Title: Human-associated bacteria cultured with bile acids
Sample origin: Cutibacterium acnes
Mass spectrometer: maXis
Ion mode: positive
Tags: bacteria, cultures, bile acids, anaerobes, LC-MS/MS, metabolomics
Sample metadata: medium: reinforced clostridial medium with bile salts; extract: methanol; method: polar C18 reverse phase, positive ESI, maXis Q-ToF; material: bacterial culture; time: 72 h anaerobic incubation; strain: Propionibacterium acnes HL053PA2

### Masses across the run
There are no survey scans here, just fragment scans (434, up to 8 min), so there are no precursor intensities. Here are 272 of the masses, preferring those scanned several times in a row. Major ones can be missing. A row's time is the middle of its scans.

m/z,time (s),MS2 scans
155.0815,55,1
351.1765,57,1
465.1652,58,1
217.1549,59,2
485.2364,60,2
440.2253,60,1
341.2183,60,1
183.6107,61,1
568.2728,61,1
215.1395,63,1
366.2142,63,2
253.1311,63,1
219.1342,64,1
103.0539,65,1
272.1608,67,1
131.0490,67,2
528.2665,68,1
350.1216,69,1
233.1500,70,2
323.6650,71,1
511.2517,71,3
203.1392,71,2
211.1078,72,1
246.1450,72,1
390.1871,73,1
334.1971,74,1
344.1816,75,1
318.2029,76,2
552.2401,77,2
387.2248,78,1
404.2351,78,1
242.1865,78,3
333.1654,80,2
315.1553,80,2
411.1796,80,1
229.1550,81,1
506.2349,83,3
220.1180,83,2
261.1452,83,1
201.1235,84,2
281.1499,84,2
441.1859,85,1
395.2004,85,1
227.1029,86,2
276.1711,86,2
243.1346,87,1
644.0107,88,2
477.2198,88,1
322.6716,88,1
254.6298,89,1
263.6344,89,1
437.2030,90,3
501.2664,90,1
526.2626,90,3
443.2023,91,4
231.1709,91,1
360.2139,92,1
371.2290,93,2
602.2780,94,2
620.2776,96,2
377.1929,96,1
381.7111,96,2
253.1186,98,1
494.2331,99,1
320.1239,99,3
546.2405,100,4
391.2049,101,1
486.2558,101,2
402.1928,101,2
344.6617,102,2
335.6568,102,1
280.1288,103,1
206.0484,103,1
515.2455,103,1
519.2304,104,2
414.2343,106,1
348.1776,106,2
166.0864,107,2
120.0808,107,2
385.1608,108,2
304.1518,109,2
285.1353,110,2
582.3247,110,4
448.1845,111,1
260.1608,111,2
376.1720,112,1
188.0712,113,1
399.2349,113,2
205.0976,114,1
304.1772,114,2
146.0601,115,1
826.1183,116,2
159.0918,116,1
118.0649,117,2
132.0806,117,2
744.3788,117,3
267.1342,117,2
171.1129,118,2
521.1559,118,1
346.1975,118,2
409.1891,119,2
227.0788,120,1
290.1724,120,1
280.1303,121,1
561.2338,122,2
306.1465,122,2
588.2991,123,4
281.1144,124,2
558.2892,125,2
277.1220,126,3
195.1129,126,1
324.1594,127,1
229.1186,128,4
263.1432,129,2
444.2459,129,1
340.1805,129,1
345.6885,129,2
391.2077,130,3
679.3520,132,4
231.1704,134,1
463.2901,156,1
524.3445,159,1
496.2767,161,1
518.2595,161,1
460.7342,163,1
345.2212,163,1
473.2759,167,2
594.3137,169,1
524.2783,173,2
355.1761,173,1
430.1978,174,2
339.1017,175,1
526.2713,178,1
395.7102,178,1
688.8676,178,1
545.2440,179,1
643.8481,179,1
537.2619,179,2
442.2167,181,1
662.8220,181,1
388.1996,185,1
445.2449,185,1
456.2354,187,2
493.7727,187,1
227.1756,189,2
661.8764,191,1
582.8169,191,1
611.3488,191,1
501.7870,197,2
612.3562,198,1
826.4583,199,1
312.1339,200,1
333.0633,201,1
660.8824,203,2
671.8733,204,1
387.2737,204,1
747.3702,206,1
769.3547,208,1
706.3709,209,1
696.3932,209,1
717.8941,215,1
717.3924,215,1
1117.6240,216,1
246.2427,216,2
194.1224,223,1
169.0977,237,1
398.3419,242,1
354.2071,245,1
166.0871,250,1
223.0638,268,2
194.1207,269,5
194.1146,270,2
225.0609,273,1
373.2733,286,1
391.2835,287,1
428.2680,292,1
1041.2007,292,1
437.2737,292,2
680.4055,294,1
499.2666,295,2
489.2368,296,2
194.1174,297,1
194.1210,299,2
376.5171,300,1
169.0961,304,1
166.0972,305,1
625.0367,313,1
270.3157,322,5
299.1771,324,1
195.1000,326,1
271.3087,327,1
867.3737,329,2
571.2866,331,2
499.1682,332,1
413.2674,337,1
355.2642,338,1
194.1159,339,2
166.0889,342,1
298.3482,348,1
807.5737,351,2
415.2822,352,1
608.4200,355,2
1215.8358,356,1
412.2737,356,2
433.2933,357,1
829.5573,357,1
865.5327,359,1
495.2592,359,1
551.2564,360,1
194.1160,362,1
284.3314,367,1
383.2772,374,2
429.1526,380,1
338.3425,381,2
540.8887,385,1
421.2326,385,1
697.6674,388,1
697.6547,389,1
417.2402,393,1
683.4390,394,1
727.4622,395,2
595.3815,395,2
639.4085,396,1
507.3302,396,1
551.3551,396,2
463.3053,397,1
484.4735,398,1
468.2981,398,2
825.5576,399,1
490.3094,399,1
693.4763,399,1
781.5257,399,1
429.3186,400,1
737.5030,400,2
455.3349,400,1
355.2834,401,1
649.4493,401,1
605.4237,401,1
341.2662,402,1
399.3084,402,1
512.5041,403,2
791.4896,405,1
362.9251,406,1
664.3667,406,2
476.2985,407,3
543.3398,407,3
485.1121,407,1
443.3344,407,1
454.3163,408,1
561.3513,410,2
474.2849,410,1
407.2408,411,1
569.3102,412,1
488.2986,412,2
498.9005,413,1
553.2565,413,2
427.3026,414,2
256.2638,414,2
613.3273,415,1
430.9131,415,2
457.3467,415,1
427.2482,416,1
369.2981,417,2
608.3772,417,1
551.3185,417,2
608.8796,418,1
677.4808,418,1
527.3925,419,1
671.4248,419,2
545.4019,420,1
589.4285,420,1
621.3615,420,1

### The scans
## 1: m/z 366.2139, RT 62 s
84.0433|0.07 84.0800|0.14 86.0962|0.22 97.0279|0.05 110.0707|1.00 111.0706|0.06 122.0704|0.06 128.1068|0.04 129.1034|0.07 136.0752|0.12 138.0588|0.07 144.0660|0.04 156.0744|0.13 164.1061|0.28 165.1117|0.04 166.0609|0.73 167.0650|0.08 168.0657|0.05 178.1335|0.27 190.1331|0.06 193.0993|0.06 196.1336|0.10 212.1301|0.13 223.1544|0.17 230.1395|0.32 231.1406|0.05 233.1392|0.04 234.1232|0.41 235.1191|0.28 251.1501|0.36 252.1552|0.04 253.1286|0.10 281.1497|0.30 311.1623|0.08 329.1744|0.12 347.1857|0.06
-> [M+H]+ of C17H27N5O4; a weak lead is CCC(C)C(N)C(=O)NC(Cc1cnc[nH]1)C(=O)N1CCCC1C(=O)O or something close to it. Estimated probability 0.52.
Peaks: 281.1497 C14H21N2O4+ loss of C3H7N3; 253.1286 C11H17N4O3+; 251.1501 C12H19N4O2+; 235.1191 C11H15N4O2+; 234.1232 C12H16N3O2+; 233.1392 C12H17N4O+; 223.1544 C11H19N4O+; 212.1301 C14H16N2+•; 196.1336 C11H18NO2+; 190.1331 C11H16N3+; 178.1335 C10H16N3+; 166.0609 C7H8N3O2+; 164.1061 C10H14NO+; 144.0660 C6H10NO3+; 136.0752 C8H10NO+; 128.1068 C7H14NO+; 122.0704 C6H8N3+; 110.0707 C5H8N3+; 97.0279 C5H5O2+; 86.0962 C5H12N+; 84.0800 C5H10N+

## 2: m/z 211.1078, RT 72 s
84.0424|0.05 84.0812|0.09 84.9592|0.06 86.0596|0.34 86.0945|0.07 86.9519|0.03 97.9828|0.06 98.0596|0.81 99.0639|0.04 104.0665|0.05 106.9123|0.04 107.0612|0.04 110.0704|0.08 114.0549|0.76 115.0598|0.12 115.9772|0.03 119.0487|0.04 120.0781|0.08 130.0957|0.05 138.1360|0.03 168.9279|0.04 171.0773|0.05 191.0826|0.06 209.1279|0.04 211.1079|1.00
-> [M+H]+ of C10H14N2O3; a weak lead is Cyclic-Pro-hyp, O=C1C2CC(O)CN2C(=O)C2CCCN12 or something close to it. Estimated probability 0.60.
Peaks: 211.1079 C10H15N2O3+ precursor; 171.0773 C7H11N2O3+ loss of C3H4; 119.0487 C8H7O+ loss of C2H8N2O2; 114.0549 C5H8NO2+ loss of C5H7NO; 107.0612 C6H7N2+; 98.0596 C5H8NO+; 86.0596 C4H8NO+; 84.0812 C5H10N+

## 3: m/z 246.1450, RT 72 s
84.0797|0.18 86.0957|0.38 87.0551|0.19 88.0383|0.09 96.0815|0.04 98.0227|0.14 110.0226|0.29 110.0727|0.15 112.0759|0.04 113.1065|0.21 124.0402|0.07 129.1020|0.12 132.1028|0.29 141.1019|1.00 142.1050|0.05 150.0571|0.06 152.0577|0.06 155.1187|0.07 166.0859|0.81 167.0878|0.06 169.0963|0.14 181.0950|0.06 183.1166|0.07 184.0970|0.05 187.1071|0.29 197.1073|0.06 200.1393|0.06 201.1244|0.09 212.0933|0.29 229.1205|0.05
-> [M+H]+ of C10H19N3O4; a weak lead is Asn-Leu, CC(C)CC(NC(=O)C(N)CC(N)=O)C(=O)O or something close to it. Estimated probability 0.52. Class: Carboxylic acids and derivatives.
Structure candidates for C10H19N3O4 [M+H]+, most likely first: Asn-Leu, CC(C)CC(NC(=O)C(N)CC(N)=O)C(=O)O (0.40); Asparaginyl-Isoleucine, CCC(C)C(NC(=O)C(N)CC(N)=O)C(=O)O (0.05); none of these (0.55)
Peaks: 201.1244 C9H17N2O3+ loss of CH3NO; 200.1393 C9H18N3O2+ loss of CH2O2; 187.1071 C8H15N2O3+ loss of C2H5NO; 184.0970 C9H14NO3+ loss of CH6N2O; 169.0963 C8H13N2O2+ loss of C2H7NO2; 166.0859 C9H12NO2+; 155.1187 C8H15N2O+ loss of C2H5NO3; 141.1019 C7H13N2O+; 132.1028 C6H14NO2+; 129.1020 C6H13N2O+; 124.0402 C6H6NO2+; 113.1065 C6H13N2+; 110.0226 C5H4NO2+; 98.0227 C4H4NO2+; 96.0815 C6H10N+; 88.0383 C3H6NO2+; 87.0551 C3H7N2O+; 86.0957 C5H12N+

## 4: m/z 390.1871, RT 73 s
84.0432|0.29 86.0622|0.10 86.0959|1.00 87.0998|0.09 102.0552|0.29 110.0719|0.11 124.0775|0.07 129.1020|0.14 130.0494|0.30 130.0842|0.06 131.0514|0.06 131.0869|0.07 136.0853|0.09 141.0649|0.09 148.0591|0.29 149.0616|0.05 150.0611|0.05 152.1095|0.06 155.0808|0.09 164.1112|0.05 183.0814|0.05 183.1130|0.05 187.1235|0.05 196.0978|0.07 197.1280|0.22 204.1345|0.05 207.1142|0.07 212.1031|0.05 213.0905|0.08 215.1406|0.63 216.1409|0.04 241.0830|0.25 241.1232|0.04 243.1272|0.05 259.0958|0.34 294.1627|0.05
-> [M+H]+ of C16H27N3O8; a weak lead is Glu-Leu-Glu, CC(C)CC(NC(=O)C(N)CCC(=O)O)C(=O)NC(CCC(=O)O)C(=O)O or something close to it. Estimated probability 0.50.
Peaks: 259.0958 C15H15O4+; 241.0830 C10H13N2O5+; 215.1406 C13H17N3+•; 213.0905 C14H13O2+; 212.1031 C9H14N3O3+; 204.1345 C8H18N3O3+; 197.1280 C10H17N2O2+; 196.0978 C10H14NO3+; 187.1235 C12H15N2+; 183.1130 C9H15N2O2+; 183.0814 C13H11O+; 155.0808 C7H11N2O2+; 141.0649 C6H9N2O2+; 130.0494 C5H8NO3+; 129.1020 C6H13N2O+; 110.0719 C5H8N3+; 102.0552 C4H8NO2+; 86.0959 C5H12N+

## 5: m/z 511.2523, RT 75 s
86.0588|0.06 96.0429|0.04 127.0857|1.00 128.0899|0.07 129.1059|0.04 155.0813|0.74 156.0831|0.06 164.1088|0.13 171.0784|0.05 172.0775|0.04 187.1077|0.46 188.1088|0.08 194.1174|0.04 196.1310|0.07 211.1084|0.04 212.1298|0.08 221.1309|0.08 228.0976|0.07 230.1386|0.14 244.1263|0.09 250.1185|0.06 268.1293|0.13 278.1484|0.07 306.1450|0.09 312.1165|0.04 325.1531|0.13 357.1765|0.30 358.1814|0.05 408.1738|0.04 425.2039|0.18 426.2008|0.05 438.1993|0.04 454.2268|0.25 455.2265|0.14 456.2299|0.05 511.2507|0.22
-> [M+H]+ of C22H34N6O8; a weak lead is CC(NC(=O)C1CCCN1C(=O)CNC(=O)C1CC(O)CN1C(=O)C1CCCN1C(=O)CN)C(=O)O or something close to it. Estimated probability 0.69.
Peaks: 511.2507 C22H35N6O8+ precursor; 455.2265 C19H31N6O7+ loss of C3H4O; 454.2268 C20H32N5O7+ loss of C2H3NO; 438.1993 C19H28N5O7+ loss of C3H7NO; 425.2039 C19H29N4O7+ loss of C3H6N2O; 357.1765 C15H25N4O6+; 325.1531 C19H21N2O3+; 312.1165 C8H18N5O8+; 306.1450 C15H20N3O4+; 268.1293 C12H18N3O4+; 250.1185 C12H16N3O3+; 244.1263 C5H18N5O6+; 228.0976 C9H14N3O4+; 211.1084 C10H15N2O3+; 194.1174 C11H16NO2+; 187.1077 C8H15N2O3+; 155.0813 C7H11N2O2+; 127.0857 C6H11N2O+

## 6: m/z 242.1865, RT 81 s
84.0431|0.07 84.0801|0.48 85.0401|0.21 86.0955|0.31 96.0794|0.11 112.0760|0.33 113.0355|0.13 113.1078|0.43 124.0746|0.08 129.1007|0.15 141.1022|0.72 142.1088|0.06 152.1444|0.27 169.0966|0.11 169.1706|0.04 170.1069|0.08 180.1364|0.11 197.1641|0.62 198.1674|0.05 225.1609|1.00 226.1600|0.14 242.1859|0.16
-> C12H24N3O2+; most likely C12H23N3O2 as [M+H]+. No structure assigned. Estimated probability 0.72.
Structure candidates for C12H23N3O2 [M+H]+, most likely first: 3-(4-aminobutyl)-6-(2-methylpropyl)piperazine-2,5-dione, CC(C)CC1NC(=O)C(CCCCN)NC1=O (0.40); 3-(4-aminobutyl)-6-[(2S)-butan-2-yl]piperazine-2,5-dione, CCC(C)C1NC(=O)C(CCCCN)NC1=O (in silico) (0.10); none of these (0.50)
Peaks: 242.1859 C12H24N3O2+ precursor; 225.1609 C12H21N2O2+ loss of NH3; 197.1641 C11H21N2O+ loss of CH3NO; 169.1706 C10H21N2+ loss of C2H3NO2; 169.0966 C8H13N2O2+ loss of C4H11N; 141.1022 C7H13N2O+; 113.1078 C6H13N2+; 112.0760 C6H10NO+; 86.0955 C5H12N+; 85.0401 C3H5N2O+; 84.0801 C5H10N+

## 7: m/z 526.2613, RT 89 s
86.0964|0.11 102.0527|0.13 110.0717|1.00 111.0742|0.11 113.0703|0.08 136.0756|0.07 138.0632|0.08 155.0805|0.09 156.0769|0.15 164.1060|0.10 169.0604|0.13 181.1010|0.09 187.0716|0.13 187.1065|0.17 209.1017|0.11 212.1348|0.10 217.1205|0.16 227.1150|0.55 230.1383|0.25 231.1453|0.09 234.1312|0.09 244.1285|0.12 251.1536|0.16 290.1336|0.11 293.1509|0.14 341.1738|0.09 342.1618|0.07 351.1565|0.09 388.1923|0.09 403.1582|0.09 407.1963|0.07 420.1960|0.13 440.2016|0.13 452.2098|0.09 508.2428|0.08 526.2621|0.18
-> C22H36N7O8+; most likely C22H35N7O8 as [M+H]+. No structure assigned. This scan alone may not settle the call. Estimated probability 0.83.
Structure candidates for C22H35N7O8 [M+H]+, most likely first: CCC(C)C(NC(=O)CNC(=O)C(N)CCC(=O)O)C(=O)NC(Cc1cnc[nH]1)C(=O)NC(C)C(=O)O (in silico) (0.11); CC(C)CC(NC(=O)CNC(=O)C(N)CCC(=O)O)C(=O)NC(Cc1cnc[nH]1)C(=O)NC(C)C(=O)O (0.06); none of these (0.83)
Peaks: 526.2621 C22H36N7O8+ precursor; 420.1960 C15H28N6O8+•; 403.1582 C14H23N6O8+; 388.1923 C14H26N7O6+; 351.1565 C17H23N2O6+; 342.1618 C10H24N5O8+; 293.1509 C15H21N2O4+; 290.1336 C11H20N3O6+; 251.1536 C17H19N2+; 244.1285 C10H18N3O4+; 231.1453 C9H19N4O3+; 230.1383 C11H20NO4+; 217.1205 C10H13N6+; 212.1348 C5H18N5O4+; 209.1017 C8H17O6+; 181.1010 C14H13+; 169.0604 C7H9N2O3+; 164.1060 C10H14NO+; 156.0769 C6H10N3O2+; 136.0756 C8H10NO+; 113.0703 C5H9N2O+; 110.0717 C5H8N3+; 86.0964 C5H12N+

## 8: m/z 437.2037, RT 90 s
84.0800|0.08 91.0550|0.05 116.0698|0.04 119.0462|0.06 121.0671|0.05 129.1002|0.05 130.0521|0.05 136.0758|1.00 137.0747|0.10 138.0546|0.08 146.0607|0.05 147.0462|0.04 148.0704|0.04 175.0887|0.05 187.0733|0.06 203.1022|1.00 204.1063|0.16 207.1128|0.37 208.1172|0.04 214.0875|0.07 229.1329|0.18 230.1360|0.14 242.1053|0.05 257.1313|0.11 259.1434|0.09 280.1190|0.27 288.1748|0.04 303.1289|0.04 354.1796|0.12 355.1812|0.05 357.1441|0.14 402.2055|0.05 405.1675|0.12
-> C20H29N4O7+; most likely C20H28N4O7 as [M+H]+. No structure assigned. Estimated probability 0.96.
Peaks: 357.1441 C19H21N2O5+; 303.1289 C11H19N4O6+; 280.1190 C14H18NO5+; 259.1434 C15H19N2O2+; 229.1329 C14H17N2O+; 214.0875 C13H12NO2+; 207.1128 C11H15N2O2+; 203.1022 C8H15N2O4+; 146.0607 C9H8NO+; 138.0546 C7H8NO2+; 136.0758 C8H10NO+; 116.0698 C5H10NO2+; 91.0550 C7H7+; 84.0800 C5H10N+

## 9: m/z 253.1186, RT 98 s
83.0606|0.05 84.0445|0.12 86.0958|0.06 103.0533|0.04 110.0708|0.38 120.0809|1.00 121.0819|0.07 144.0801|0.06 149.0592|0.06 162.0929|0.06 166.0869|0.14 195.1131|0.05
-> [M+H]+ of C12H16N2O4; a weak lead is Ser-phe, NC(CO)C(=O)NC(Cc1ccccc1)C(=O)O or something close to it. Estimated probability 0.63.
Peaks: 195.1131 C10H15N2O2+ loss of C2H2O2; 166.0869 C9H12NO2+ loss of C3H5NO2; 149.0592 C9H9O2+; 144.0801 C10H10N+; 120.0809 C8H10N+; 103.0533 C8H7+; 86.0958 C5H12N+; 84.0445 C4H6NO+; 83.0606 C4H7N2+

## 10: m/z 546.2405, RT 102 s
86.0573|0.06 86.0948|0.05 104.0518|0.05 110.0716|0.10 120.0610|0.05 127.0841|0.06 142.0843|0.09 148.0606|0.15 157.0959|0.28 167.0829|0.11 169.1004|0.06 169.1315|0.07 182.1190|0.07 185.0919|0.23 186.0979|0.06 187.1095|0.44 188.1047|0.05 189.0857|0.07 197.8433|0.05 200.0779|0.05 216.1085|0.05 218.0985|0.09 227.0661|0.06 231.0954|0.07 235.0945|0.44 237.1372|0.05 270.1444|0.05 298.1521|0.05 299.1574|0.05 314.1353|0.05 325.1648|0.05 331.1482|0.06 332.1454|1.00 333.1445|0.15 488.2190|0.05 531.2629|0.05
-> C22H36N5O11+; most likely C22H35N5O11 as [M+H]+. No structure assigned. Estimated probability 0.92.
Structure candidates for C22H35N5O11 [M+H]+, most likely first: CC(C)C(NC(=O)C(N)CC(=O)O)C(=O)N1CCCC1C(=O)NC(CO)C(=O)NC(CCC(=O)O)C(=O)O (in silico) (0.22); none of these (0.78)
Peaks: 333.1445 C17H21N2O5+; 332.1454 C13H22N3O7+; 325.1648 C17H25O6+; 314.1353 C13H20N3O6+; 270.1444 C12H20N3O4+; 237.1372 C16H17N2+; 235.0945 C11H13N3O3+•; 227.0661 C9H11N2O5+; 216.1085 C7H14N5O3+; 200.0779 C6H10N5O3+; 187.1095 C11H13N3+•; 185.0919 C8H13N2O3+; 169.1004 C13H13+; 148.0606 C5H10NO4+; 110.0716 C5H8N3+

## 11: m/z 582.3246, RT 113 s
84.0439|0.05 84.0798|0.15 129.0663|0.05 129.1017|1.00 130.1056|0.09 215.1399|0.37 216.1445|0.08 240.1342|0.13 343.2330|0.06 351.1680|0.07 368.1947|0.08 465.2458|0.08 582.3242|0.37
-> C26H44N7O8+; most likely C26H43N7O8 as [M+H]+. No structure assigned. Estimated probability 0.96.
Peaks: 582.3242 C26H44N7O8+ precursor; 343.2330 C16H31N4O4+; 240.1342 C11H18N3O3+; 215.1399 C10H19N2O3+; 129.1017 C6H13N2O+; 129.0663 C5H9N2O2+; 84.0798 C5H10N+; 84.0439 C4H6NO+

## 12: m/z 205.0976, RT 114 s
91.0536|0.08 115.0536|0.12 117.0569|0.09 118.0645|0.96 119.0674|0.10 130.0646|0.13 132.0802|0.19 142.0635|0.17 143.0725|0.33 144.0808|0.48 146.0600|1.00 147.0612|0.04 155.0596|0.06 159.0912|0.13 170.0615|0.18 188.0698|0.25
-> Neutral formula C11H12N2O2 ([M+H]+); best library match Tryptophan, SMILES NC(Cc1c[nH]c2ccccc12)C(=O)O. Stereochemistry is not determined.
Peaks: 188.0698 C11H10NO2+ loss of NH3; 159.0912 C10H11N2+ tryptophan immonium; 146.0600 C9H8NO+ loss of C2H5NO; 144.0808 C10H10N+ loss of CH3NO2; 143.0725 C10H9N+•; 132.0802 C9H10N+ loss of C2H3NO2; 130.0646 C9H8N+ indolylmethyl (quinolinium); 118.0645 C8H8N+ loss of C3H5NO2; 115.0536 C9H7+ loss of C2H6N2O2; 91.0536 C7H7+

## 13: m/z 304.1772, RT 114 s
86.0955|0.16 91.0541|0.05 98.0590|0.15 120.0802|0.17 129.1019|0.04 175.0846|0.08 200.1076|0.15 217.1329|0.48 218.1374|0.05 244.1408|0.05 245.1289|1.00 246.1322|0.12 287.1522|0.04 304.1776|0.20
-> [M+H]+ of C15H21N5O2; probably N=C(N)NCCCC1NC(=O)C(Cc2ccccc2)NC1=O or a near isomer. Estimated probability 0.74.
Peaks: 304.1776 C15H22N5O2+ precursor; 245.1289 C14H17N2O2+ loss of CH5N3; 217.1329 C13H17N2O+ loss of C2H5N3O; 200.1076 C13H14NO+; 129.1019 C6H13N2O+; 120.0802 C8H10N+; 91.0541 C7H7+; 86.0955 C5H12N+

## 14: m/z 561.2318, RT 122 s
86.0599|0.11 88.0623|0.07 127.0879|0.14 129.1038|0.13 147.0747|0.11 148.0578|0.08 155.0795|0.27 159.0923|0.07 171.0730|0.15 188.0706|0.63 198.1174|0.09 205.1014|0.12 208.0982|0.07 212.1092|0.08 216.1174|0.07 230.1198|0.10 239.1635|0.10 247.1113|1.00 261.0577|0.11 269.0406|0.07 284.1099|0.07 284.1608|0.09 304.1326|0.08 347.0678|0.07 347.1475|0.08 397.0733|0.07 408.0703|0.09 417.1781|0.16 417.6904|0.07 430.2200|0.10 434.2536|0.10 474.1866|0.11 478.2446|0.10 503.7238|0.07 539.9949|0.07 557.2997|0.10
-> [M+NH4]+ of C23H34N3O10P; a weak lead is phosphoramidon, CC(C)CC(NP(=O)(O)OC1OC(C)C(O)C(O)C1O)C(=O)NC(Cc1c[nH]c2ccccc12)C(=O)O or something close to it. Estimated probability 0.56.
Peaks: 478.2446 C23H34N4O7+•; 397.0733 C11H18N4O10P+; 205.1014 C16H13+; 188.0706 C11H10NO2+; 159.0923 C10H11N2+; 86.0599 C4H8NO+

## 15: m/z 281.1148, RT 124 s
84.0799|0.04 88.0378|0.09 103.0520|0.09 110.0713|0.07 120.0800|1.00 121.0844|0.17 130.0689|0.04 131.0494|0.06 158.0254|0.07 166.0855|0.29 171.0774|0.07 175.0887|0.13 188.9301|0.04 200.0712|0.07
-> [M+H]+ of C13H16N2O5: Asp-Phe, NC(CC(=O)O)C(=O)NC(Cc1ccccc1)C(=O)O, or an isomer much like it. Estimated probability 0.95.
Peaks: 200.0712 C12H10NO2+; 171.0774 C7H11N2O3+; 166.0855 C9H12NO2+; 131.0494 C9H7O+; 120.0800 C8H10N+; 84.0799 C5H10N+

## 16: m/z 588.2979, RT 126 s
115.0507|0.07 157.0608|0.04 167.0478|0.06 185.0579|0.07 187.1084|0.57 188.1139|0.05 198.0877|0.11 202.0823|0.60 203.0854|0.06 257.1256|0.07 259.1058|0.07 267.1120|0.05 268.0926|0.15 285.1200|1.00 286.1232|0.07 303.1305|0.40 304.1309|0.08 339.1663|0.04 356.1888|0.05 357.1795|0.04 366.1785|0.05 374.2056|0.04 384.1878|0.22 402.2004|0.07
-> C24H42N7O10+; most likely C24H41N7O10 as [M+H]+. No structure assigned. Estimated probability 0.95.
Peaks: 356.1888 C10H26N7O7+; 303.1305 C11H19N4O6+; 285.1200 C11H17N4O5+; 267.1120 C16H15N2O2+; 198.0877 C8H12N3O3+; 187.1084 C8H15N2O3+; 185.0579 C8H5N6+; 157.0608 C6H9N2O3+; 115.0507 C4H7N2O2+

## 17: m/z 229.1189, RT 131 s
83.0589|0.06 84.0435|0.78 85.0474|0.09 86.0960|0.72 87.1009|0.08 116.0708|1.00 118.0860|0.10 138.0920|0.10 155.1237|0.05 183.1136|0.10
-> C10H17N2O4+; most likely C10H16N2O4 as [M+H]+. No structure assigned. Estimated probability 0.76.
Peaks: 183.1136 C9H15N2O2+ loss of CH2O2; 138.0920 C8H12NO+ loss of C2H5NO3; 118.0860 C5H12NO2+; 116.0708 C5H10NO2+; 86.0960 C5H12N+; 84.0435 C4H6NO+

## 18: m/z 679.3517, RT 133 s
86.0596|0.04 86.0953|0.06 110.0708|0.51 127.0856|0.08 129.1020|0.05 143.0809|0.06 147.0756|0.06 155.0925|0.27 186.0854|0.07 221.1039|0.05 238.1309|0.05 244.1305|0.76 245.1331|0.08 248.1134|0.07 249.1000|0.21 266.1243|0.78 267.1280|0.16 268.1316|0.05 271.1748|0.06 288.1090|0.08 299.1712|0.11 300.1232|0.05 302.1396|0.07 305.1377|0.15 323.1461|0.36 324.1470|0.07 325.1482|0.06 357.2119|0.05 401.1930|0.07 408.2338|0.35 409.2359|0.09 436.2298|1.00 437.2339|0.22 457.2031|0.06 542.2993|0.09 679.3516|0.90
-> C29H47N10O9+; most likely C29H46N10O9 as [M+H]+. No structure assigned. Estimated probability 0.98. Class: Polypeptides.
Structure candidates for C29H46N10O9 [M+H]+, most likely first: CC(C)CC(NC(=O)CNC(=O)C(CCC(N)=O)NC(=O)C(N)Cc1cnc[nH]1)C(=O)N1CCCC1C(=O)NC(CCC(N)=O)C(=O)O (0.46); CCC(C)C(NC(=O)CNC(=O)C(CCC(N)=O)NC(=O)C(N)Cc1cnc[nH]1)C(=O)N1CCCC1C(=O)NC(CCC(N)=O)C(=O)O (in silico) (0.05); none of these (0.49)
Peaks: 679.3516 C29H47N10O9+ precursor; 305.1377 C17H21O5+; 221.1039 C10H13N4O2+; 155.0925 C6H11N4O+; 147.0756 C5H11N2O3+; 143.0809 C6H11N2O2+; 129.1020 C6H13N2O+; 110.0708 C5H8N3+; 86.0596 C4H8NO+

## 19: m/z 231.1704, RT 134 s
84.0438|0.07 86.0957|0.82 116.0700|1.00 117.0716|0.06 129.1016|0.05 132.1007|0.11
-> [M+H]+ of C11H22N2O3; a weak lead is H-Ile-Val-OH, CCC(C)C(N)C(=O)NC(C(=O)O)C(C)C or something close to it. Estimated probability 0.55. Class: Carboxylic acids and derivatives. This scan alone may not settle the call.
Structure candidates for C11H22N2O3 [M+H]+, most likely first: H-Ile-Val-OH, CCC(C)C(N)C(=O)NC(C(=O)O)C(C)C (0.10); Leucylvaline, CC(C)CC(N)C(=O)NC(C(=O)O)C(C)C (0.08); none of these (0.82)
Peaks: 129.1016 C6H13N2O+; 116.0700 C5H10NO2+; 86.0957 C5H12N+; 84.0438 C4H6NO+

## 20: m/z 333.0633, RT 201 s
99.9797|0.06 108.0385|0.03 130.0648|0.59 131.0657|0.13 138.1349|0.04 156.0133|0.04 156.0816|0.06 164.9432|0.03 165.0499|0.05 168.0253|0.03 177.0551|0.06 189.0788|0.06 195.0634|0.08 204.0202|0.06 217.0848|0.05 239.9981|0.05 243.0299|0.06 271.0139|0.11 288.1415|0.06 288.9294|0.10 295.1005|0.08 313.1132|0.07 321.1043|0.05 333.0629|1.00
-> [M+Na]+ of C12H14N4O4S; best candidate, uncertain: Sulfadimethoxine, COc1cc(NS(=O)(=O)c2ccc(N)cc2)nc(OC)n1. Another ion of the same compound would help confirm this. Estimated probability 0.52.
Peaks: 333.0629 C12H14N4NaO4S+ precursor; 271.0139 C11H8N2NaO3S+ loss of CH6N2O; 243.0299 C9H8N4NaOS+ loss of C3H6O3; 204.0202 C7H7N3NaOS+; 189.0788 C11H11NO2+•; 177.0551 C10H9O3+; 156.0816 C11H10N+; 130.0648 C9H8N+; 99.9797 C3O4+•

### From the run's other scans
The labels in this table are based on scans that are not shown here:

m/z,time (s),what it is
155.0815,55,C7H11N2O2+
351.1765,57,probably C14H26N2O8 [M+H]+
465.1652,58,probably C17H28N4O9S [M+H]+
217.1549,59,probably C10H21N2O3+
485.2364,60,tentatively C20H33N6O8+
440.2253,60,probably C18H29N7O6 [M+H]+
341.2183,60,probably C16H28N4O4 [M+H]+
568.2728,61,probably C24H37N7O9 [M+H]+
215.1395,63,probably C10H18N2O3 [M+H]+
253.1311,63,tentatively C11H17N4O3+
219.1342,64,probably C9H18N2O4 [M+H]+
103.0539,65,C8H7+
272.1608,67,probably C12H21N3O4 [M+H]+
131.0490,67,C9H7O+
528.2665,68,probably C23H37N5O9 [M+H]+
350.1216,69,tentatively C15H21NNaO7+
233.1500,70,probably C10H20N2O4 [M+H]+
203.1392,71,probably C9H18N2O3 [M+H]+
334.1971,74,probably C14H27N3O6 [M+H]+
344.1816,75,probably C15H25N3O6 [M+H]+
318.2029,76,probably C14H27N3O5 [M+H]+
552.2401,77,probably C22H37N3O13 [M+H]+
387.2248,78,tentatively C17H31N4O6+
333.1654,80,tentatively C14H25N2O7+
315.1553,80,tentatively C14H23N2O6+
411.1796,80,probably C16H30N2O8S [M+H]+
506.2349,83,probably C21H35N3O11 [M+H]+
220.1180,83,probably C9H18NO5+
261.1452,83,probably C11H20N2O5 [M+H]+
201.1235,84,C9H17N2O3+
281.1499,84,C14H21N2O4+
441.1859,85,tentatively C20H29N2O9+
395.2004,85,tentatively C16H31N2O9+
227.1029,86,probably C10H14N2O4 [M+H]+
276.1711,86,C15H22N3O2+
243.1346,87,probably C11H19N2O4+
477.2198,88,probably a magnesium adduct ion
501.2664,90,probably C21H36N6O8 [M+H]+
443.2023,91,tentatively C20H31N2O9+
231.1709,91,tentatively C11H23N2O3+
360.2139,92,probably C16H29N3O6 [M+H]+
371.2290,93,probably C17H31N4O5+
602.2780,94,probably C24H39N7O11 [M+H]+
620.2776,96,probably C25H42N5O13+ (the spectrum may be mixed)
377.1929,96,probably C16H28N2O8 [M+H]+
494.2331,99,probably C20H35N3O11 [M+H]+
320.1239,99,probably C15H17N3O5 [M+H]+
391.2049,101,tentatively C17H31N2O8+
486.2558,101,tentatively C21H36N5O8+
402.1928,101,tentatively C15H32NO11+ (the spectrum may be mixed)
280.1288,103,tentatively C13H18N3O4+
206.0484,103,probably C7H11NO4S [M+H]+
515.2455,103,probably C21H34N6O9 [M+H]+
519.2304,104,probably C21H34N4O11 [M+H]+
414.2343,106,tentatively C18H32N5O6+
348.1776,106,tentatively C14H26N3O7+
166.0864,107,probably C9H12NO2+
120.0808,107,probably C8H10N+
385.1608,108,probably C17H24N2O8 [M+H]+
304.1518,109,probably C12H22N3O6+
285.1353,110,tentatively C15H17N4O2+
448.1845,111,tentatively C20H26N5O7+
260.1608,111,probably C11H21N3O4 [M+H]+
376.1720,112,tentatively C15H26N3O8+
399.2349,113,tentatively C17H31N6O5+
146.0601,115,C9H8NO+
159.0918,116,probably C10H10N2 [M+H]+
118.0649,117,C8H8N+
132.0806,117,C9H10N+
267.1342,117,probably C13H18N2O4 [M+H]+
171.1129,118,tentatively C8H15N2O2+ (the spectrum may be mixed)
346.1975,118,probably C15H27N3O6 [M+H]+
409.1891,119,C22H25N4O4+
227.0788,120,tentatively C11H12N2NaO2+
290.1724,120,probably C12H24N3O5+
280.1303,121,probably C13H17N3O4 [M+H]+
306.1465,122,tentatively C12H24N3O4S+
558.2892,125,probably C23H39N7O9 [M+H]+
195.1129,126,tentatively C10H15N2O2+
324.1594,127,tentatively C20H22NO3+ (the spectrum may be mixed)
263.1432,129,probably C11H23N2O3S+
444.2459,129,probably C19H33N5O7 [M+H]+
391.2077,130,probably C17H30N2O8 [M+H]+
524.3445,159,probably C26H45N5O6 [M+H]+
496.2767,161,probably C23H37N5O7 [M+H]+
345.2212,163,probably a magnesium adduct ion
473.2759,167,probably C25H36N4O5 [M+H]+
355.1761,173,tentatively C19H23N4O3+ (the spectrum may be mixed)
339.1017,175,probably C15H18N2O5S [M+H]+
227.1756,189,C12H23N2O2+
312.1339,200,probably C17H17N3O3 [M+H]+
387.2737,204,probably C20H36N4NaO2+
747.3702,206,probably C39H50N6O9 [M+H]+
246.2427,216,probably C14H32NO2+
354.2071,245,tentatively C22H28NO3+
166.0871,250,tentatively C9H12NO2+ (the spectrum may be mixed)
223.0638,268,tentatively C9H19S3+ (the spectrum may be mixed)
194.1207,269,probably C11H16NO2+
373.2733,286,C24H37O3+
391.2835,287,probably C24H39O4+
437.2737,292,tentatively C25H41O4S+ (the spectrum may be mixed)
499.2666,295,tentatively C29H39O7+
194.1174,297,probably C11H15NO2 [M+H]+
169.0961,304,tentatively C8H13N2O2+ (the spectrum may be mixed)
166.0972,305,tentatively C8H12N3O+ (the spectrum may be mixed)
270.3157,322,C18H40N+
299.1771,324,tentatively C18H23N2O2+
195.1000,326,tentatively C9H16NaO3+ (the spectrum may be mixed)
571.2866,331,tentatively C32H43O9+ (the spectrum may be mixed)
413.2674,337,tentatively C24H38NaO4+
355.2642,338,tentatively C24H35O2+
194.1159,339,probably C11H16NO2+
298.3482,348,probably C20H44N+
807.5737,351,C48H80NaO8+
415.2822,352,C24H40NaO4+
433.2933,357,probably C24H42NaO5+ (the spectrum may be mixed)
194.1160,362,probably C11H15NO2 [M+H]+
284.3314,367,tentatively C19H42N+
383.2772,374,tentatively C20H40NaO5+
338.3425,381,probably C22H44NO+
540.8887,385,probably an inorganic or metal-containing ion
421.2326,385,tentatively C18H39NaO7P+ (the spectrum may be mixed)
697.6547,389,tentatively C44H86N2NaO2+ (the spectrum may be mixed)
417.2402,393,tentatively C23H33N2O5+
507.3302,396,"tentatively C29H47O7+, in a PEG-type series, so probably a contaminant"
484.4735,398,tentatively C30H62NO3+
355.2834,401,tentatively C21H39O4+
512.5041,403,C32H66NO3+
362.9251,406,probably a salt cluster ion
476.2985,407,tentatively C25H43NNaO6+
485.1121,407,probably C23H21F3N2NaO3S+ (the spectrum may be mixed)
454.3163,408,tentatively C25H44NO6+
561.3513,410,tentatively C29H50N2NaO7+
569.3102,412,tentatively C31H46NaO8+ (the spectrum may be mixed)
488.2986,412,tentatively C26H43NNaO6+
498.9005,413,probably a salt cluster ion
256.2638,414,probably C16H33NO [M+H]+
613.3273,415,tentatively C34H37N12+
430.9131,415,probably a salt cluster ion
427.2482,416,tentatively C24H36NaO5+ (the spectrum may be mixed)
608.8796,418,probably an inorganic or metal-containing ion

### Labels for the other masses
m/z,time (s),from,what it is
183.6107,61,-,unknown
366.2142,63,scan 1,"tentatively CCC(C)C(N)C(=O)NC(Cc1cnc[nH]1)C(=O)N1CCCC1C(=O)O or an isomer, C17H27N5O4 [M+H]+"
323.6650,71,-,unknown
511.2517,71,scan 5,"tentatively CC(NC(=O)C1CCCN1C(=O)CNC(=O)C1CC(O)CN1C(=O)C1CCCN1C(=O)CN)C(=O)O or an isomer, C22H34N6O8 [M+H]+"
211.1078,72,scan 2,"tentatively Cyclic-Pro-hyp or an isomer, C10H14N2O3 [M+H]+"
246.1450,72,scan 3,"tentatively Asn-Leu or an isomer, C10H19N3O4 [M+H]+"
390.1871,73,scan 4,"tentatively Glu-Leu-Glu or an isomer, C16H27N3O8 [M+H]+"
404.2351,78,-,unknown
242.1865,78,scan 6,probably C12H23N3O2 [M+H]+
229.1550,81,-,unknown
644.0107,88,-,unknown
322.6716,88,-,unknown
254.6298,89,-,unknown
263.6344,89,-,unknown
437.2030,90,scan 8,probably C20H28N4O7 [M+H]+
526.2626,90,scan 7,probably C22H35N7O8 [M+H]+
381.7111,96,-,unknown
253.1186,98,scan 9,"tentatively Ser-phe or an isomer, C12H16N2O4 [M+H]+"
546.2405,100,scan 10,probably C22H35N5O11 [M+H]+
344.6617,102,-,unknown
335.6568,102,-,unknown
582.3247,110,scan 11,probably C26H43N7O8 [M+H]+
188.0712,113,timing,probably [M+H-NH3]+ of the molecule that gives 205.0976 (putatively Tryptophan)
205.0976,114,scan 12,"putatively Tryptophan, C11H12N2O2 [M+H]+"
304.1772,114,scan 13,"likely N=C(N)NCCCC1NC(=O)C(Cc2ccccc2)NC1=O or an isomer, C15H21N5O2 [M+H]+"
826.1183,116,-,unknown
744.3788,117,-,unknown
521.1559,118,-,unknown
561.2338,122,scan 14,"tentatively phosphoramidon or an isomer, C23H34N3O10P [M+NH4]+"
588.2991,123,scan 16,probably C24H41N7O10 [M+H]+
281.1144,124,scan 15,"Asp-Phe or an isomer, C13H16N2O5 [M+H]+"
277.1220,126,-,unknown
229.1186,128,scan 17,probably C10H16N2O4 [M+H]+
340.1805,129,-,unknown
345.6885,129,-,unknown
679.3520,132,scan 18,probably C29H46N10O9 [M+H]+
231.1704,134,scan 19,"tentatively H-Ile-Val-OH or an isomer, C11H22N2O3 [M+H]+"
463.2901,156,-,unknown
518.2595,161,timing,probably [M+Na]+ of the molecule that gives 496.2767 (C23H37N5O7)
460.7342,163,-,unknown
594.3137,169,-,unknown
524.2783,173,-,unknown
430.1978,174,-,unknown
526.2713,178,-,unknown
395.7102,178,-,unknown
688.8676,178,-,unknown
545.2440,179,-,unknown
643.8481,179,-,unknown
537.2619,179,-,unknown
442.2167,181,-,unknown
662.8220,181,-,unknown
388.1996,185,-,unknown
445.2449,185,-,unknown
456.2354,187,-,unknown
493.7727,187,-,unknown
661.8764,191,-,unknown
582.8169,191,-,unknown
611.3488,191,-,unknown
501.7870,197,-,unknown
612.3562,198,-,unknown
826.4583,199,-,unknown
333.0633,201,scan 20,"tentatively Sulfadimethoxine, C12H14N4O4S [M+Na]+, often an added standard"
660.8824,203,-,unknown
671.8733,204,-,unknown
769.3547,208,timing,probably [M+Na]+ of the molecule that gives 747.3702 (C39H50N6O9)
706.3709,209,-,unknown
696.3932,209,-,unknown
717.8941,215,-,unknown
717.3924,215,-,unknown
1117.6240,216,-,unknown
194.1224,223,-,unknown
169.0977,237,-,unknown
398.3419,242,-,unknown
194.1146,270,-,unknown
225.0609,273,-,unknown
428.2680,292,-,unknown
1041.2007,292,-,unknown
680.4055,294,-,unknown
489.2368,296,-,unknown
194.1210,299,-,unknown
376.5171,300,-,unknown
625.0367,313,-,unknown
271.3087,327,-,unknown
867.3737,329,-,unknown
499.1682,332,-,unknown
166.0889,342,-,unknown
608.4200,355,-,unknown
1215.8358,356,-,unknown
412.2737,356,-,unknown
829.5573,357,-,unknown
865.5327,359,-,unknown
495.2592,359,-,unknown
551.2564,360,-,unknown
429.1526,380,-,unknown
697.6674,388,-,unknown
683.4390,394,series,"probably a PEG-type polymer or detergent, one of a series with steps of C2H4O"
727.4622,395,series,"probably a PEG-type polymer or detergent, one of a series with steps of C2H4O"
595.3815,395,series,"probably a PEG-type polymer or detergent, one of a series with steps of C2H4O"
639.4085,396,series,"probably a PEG-type polymer or detergent, one of a series with steps of C2H4O"
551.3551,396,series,"probably a PEG-type polymer or detergent, one of a series with steps of C2H4O"
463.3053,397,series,"probably a PEG-type polymer or detergent, one of a series with steps of C2H4O"
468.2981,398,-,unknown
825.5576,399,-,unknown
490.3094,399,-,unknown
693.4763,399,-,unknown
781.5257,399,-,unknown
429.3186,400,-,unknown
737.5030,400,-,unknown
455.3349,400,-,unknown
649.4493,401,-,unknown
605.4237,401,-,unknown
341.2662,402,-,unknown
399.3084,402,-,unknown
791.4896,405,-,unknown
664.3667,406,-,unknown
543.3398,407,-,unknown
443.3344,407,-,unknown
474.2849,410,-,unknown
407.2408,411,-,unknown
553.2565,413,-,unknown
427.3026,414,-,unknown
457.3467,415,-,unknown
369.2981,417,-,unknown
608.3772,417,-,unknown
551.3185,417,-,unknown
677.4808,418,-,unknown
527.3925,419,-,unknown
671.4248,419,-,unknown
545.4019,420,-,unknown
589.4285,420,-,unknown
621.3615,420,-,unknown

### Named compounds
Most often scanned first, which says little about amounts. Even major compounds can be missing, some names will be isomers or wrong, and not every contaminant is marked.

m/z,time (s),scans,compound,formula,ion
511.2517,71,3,tentatively CC(NC(=O)C1CCCN1C(=O)CNC(=O)C1CC(O)CN1C(=O)C1CCCN1C(=O)CN)C(=O)O or an isomer,C22H34N6O8,[M+H]+
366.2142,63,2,tentatively CCC(C)C(N)C(=O)NC(Cc1cnc[nH]1)C(=O)N1CCCC1C(=O)O or an isomer,C17H27N5O4,[M+H]+
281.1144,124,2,Asp-Phe or an isomer,C13H16N2O5,[M+H]+
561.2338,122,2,tentatively phosphoramidon or an isomer,C23H34N3O10P,[M+NH4]+
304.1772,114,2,likely N=C(N)NCCCC1NC(=O)C(Cc2ccccc2)NC1=O or an isomer,C15H21N5O2,[M+H]+
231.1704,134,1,tentatively H-Ile-Val-OH or an isomer,C11H22N2O3,[M+H]+
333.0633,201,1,"tentatively Sulfadimethoxine, often an added standard",C12H14N4O4S,[M+Na]+
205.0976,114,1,putatively Tryptophan,C11H12N2O2,[M+H]+
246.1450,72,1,tentatively Asn-Leu or an isomer,C10H19N3O4,[M+H]+
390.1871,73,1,tentatively Glu-Leu-Glu or an isomer,C16H27N3O8,[M+H]+
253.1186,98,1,tentatively Ser-phe or an isomer,C12H16N2O4,[M+H]+
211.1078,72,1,tentatively Cyclic-Pro-hyp or an isomer,C10H14N2O3,[M+H]+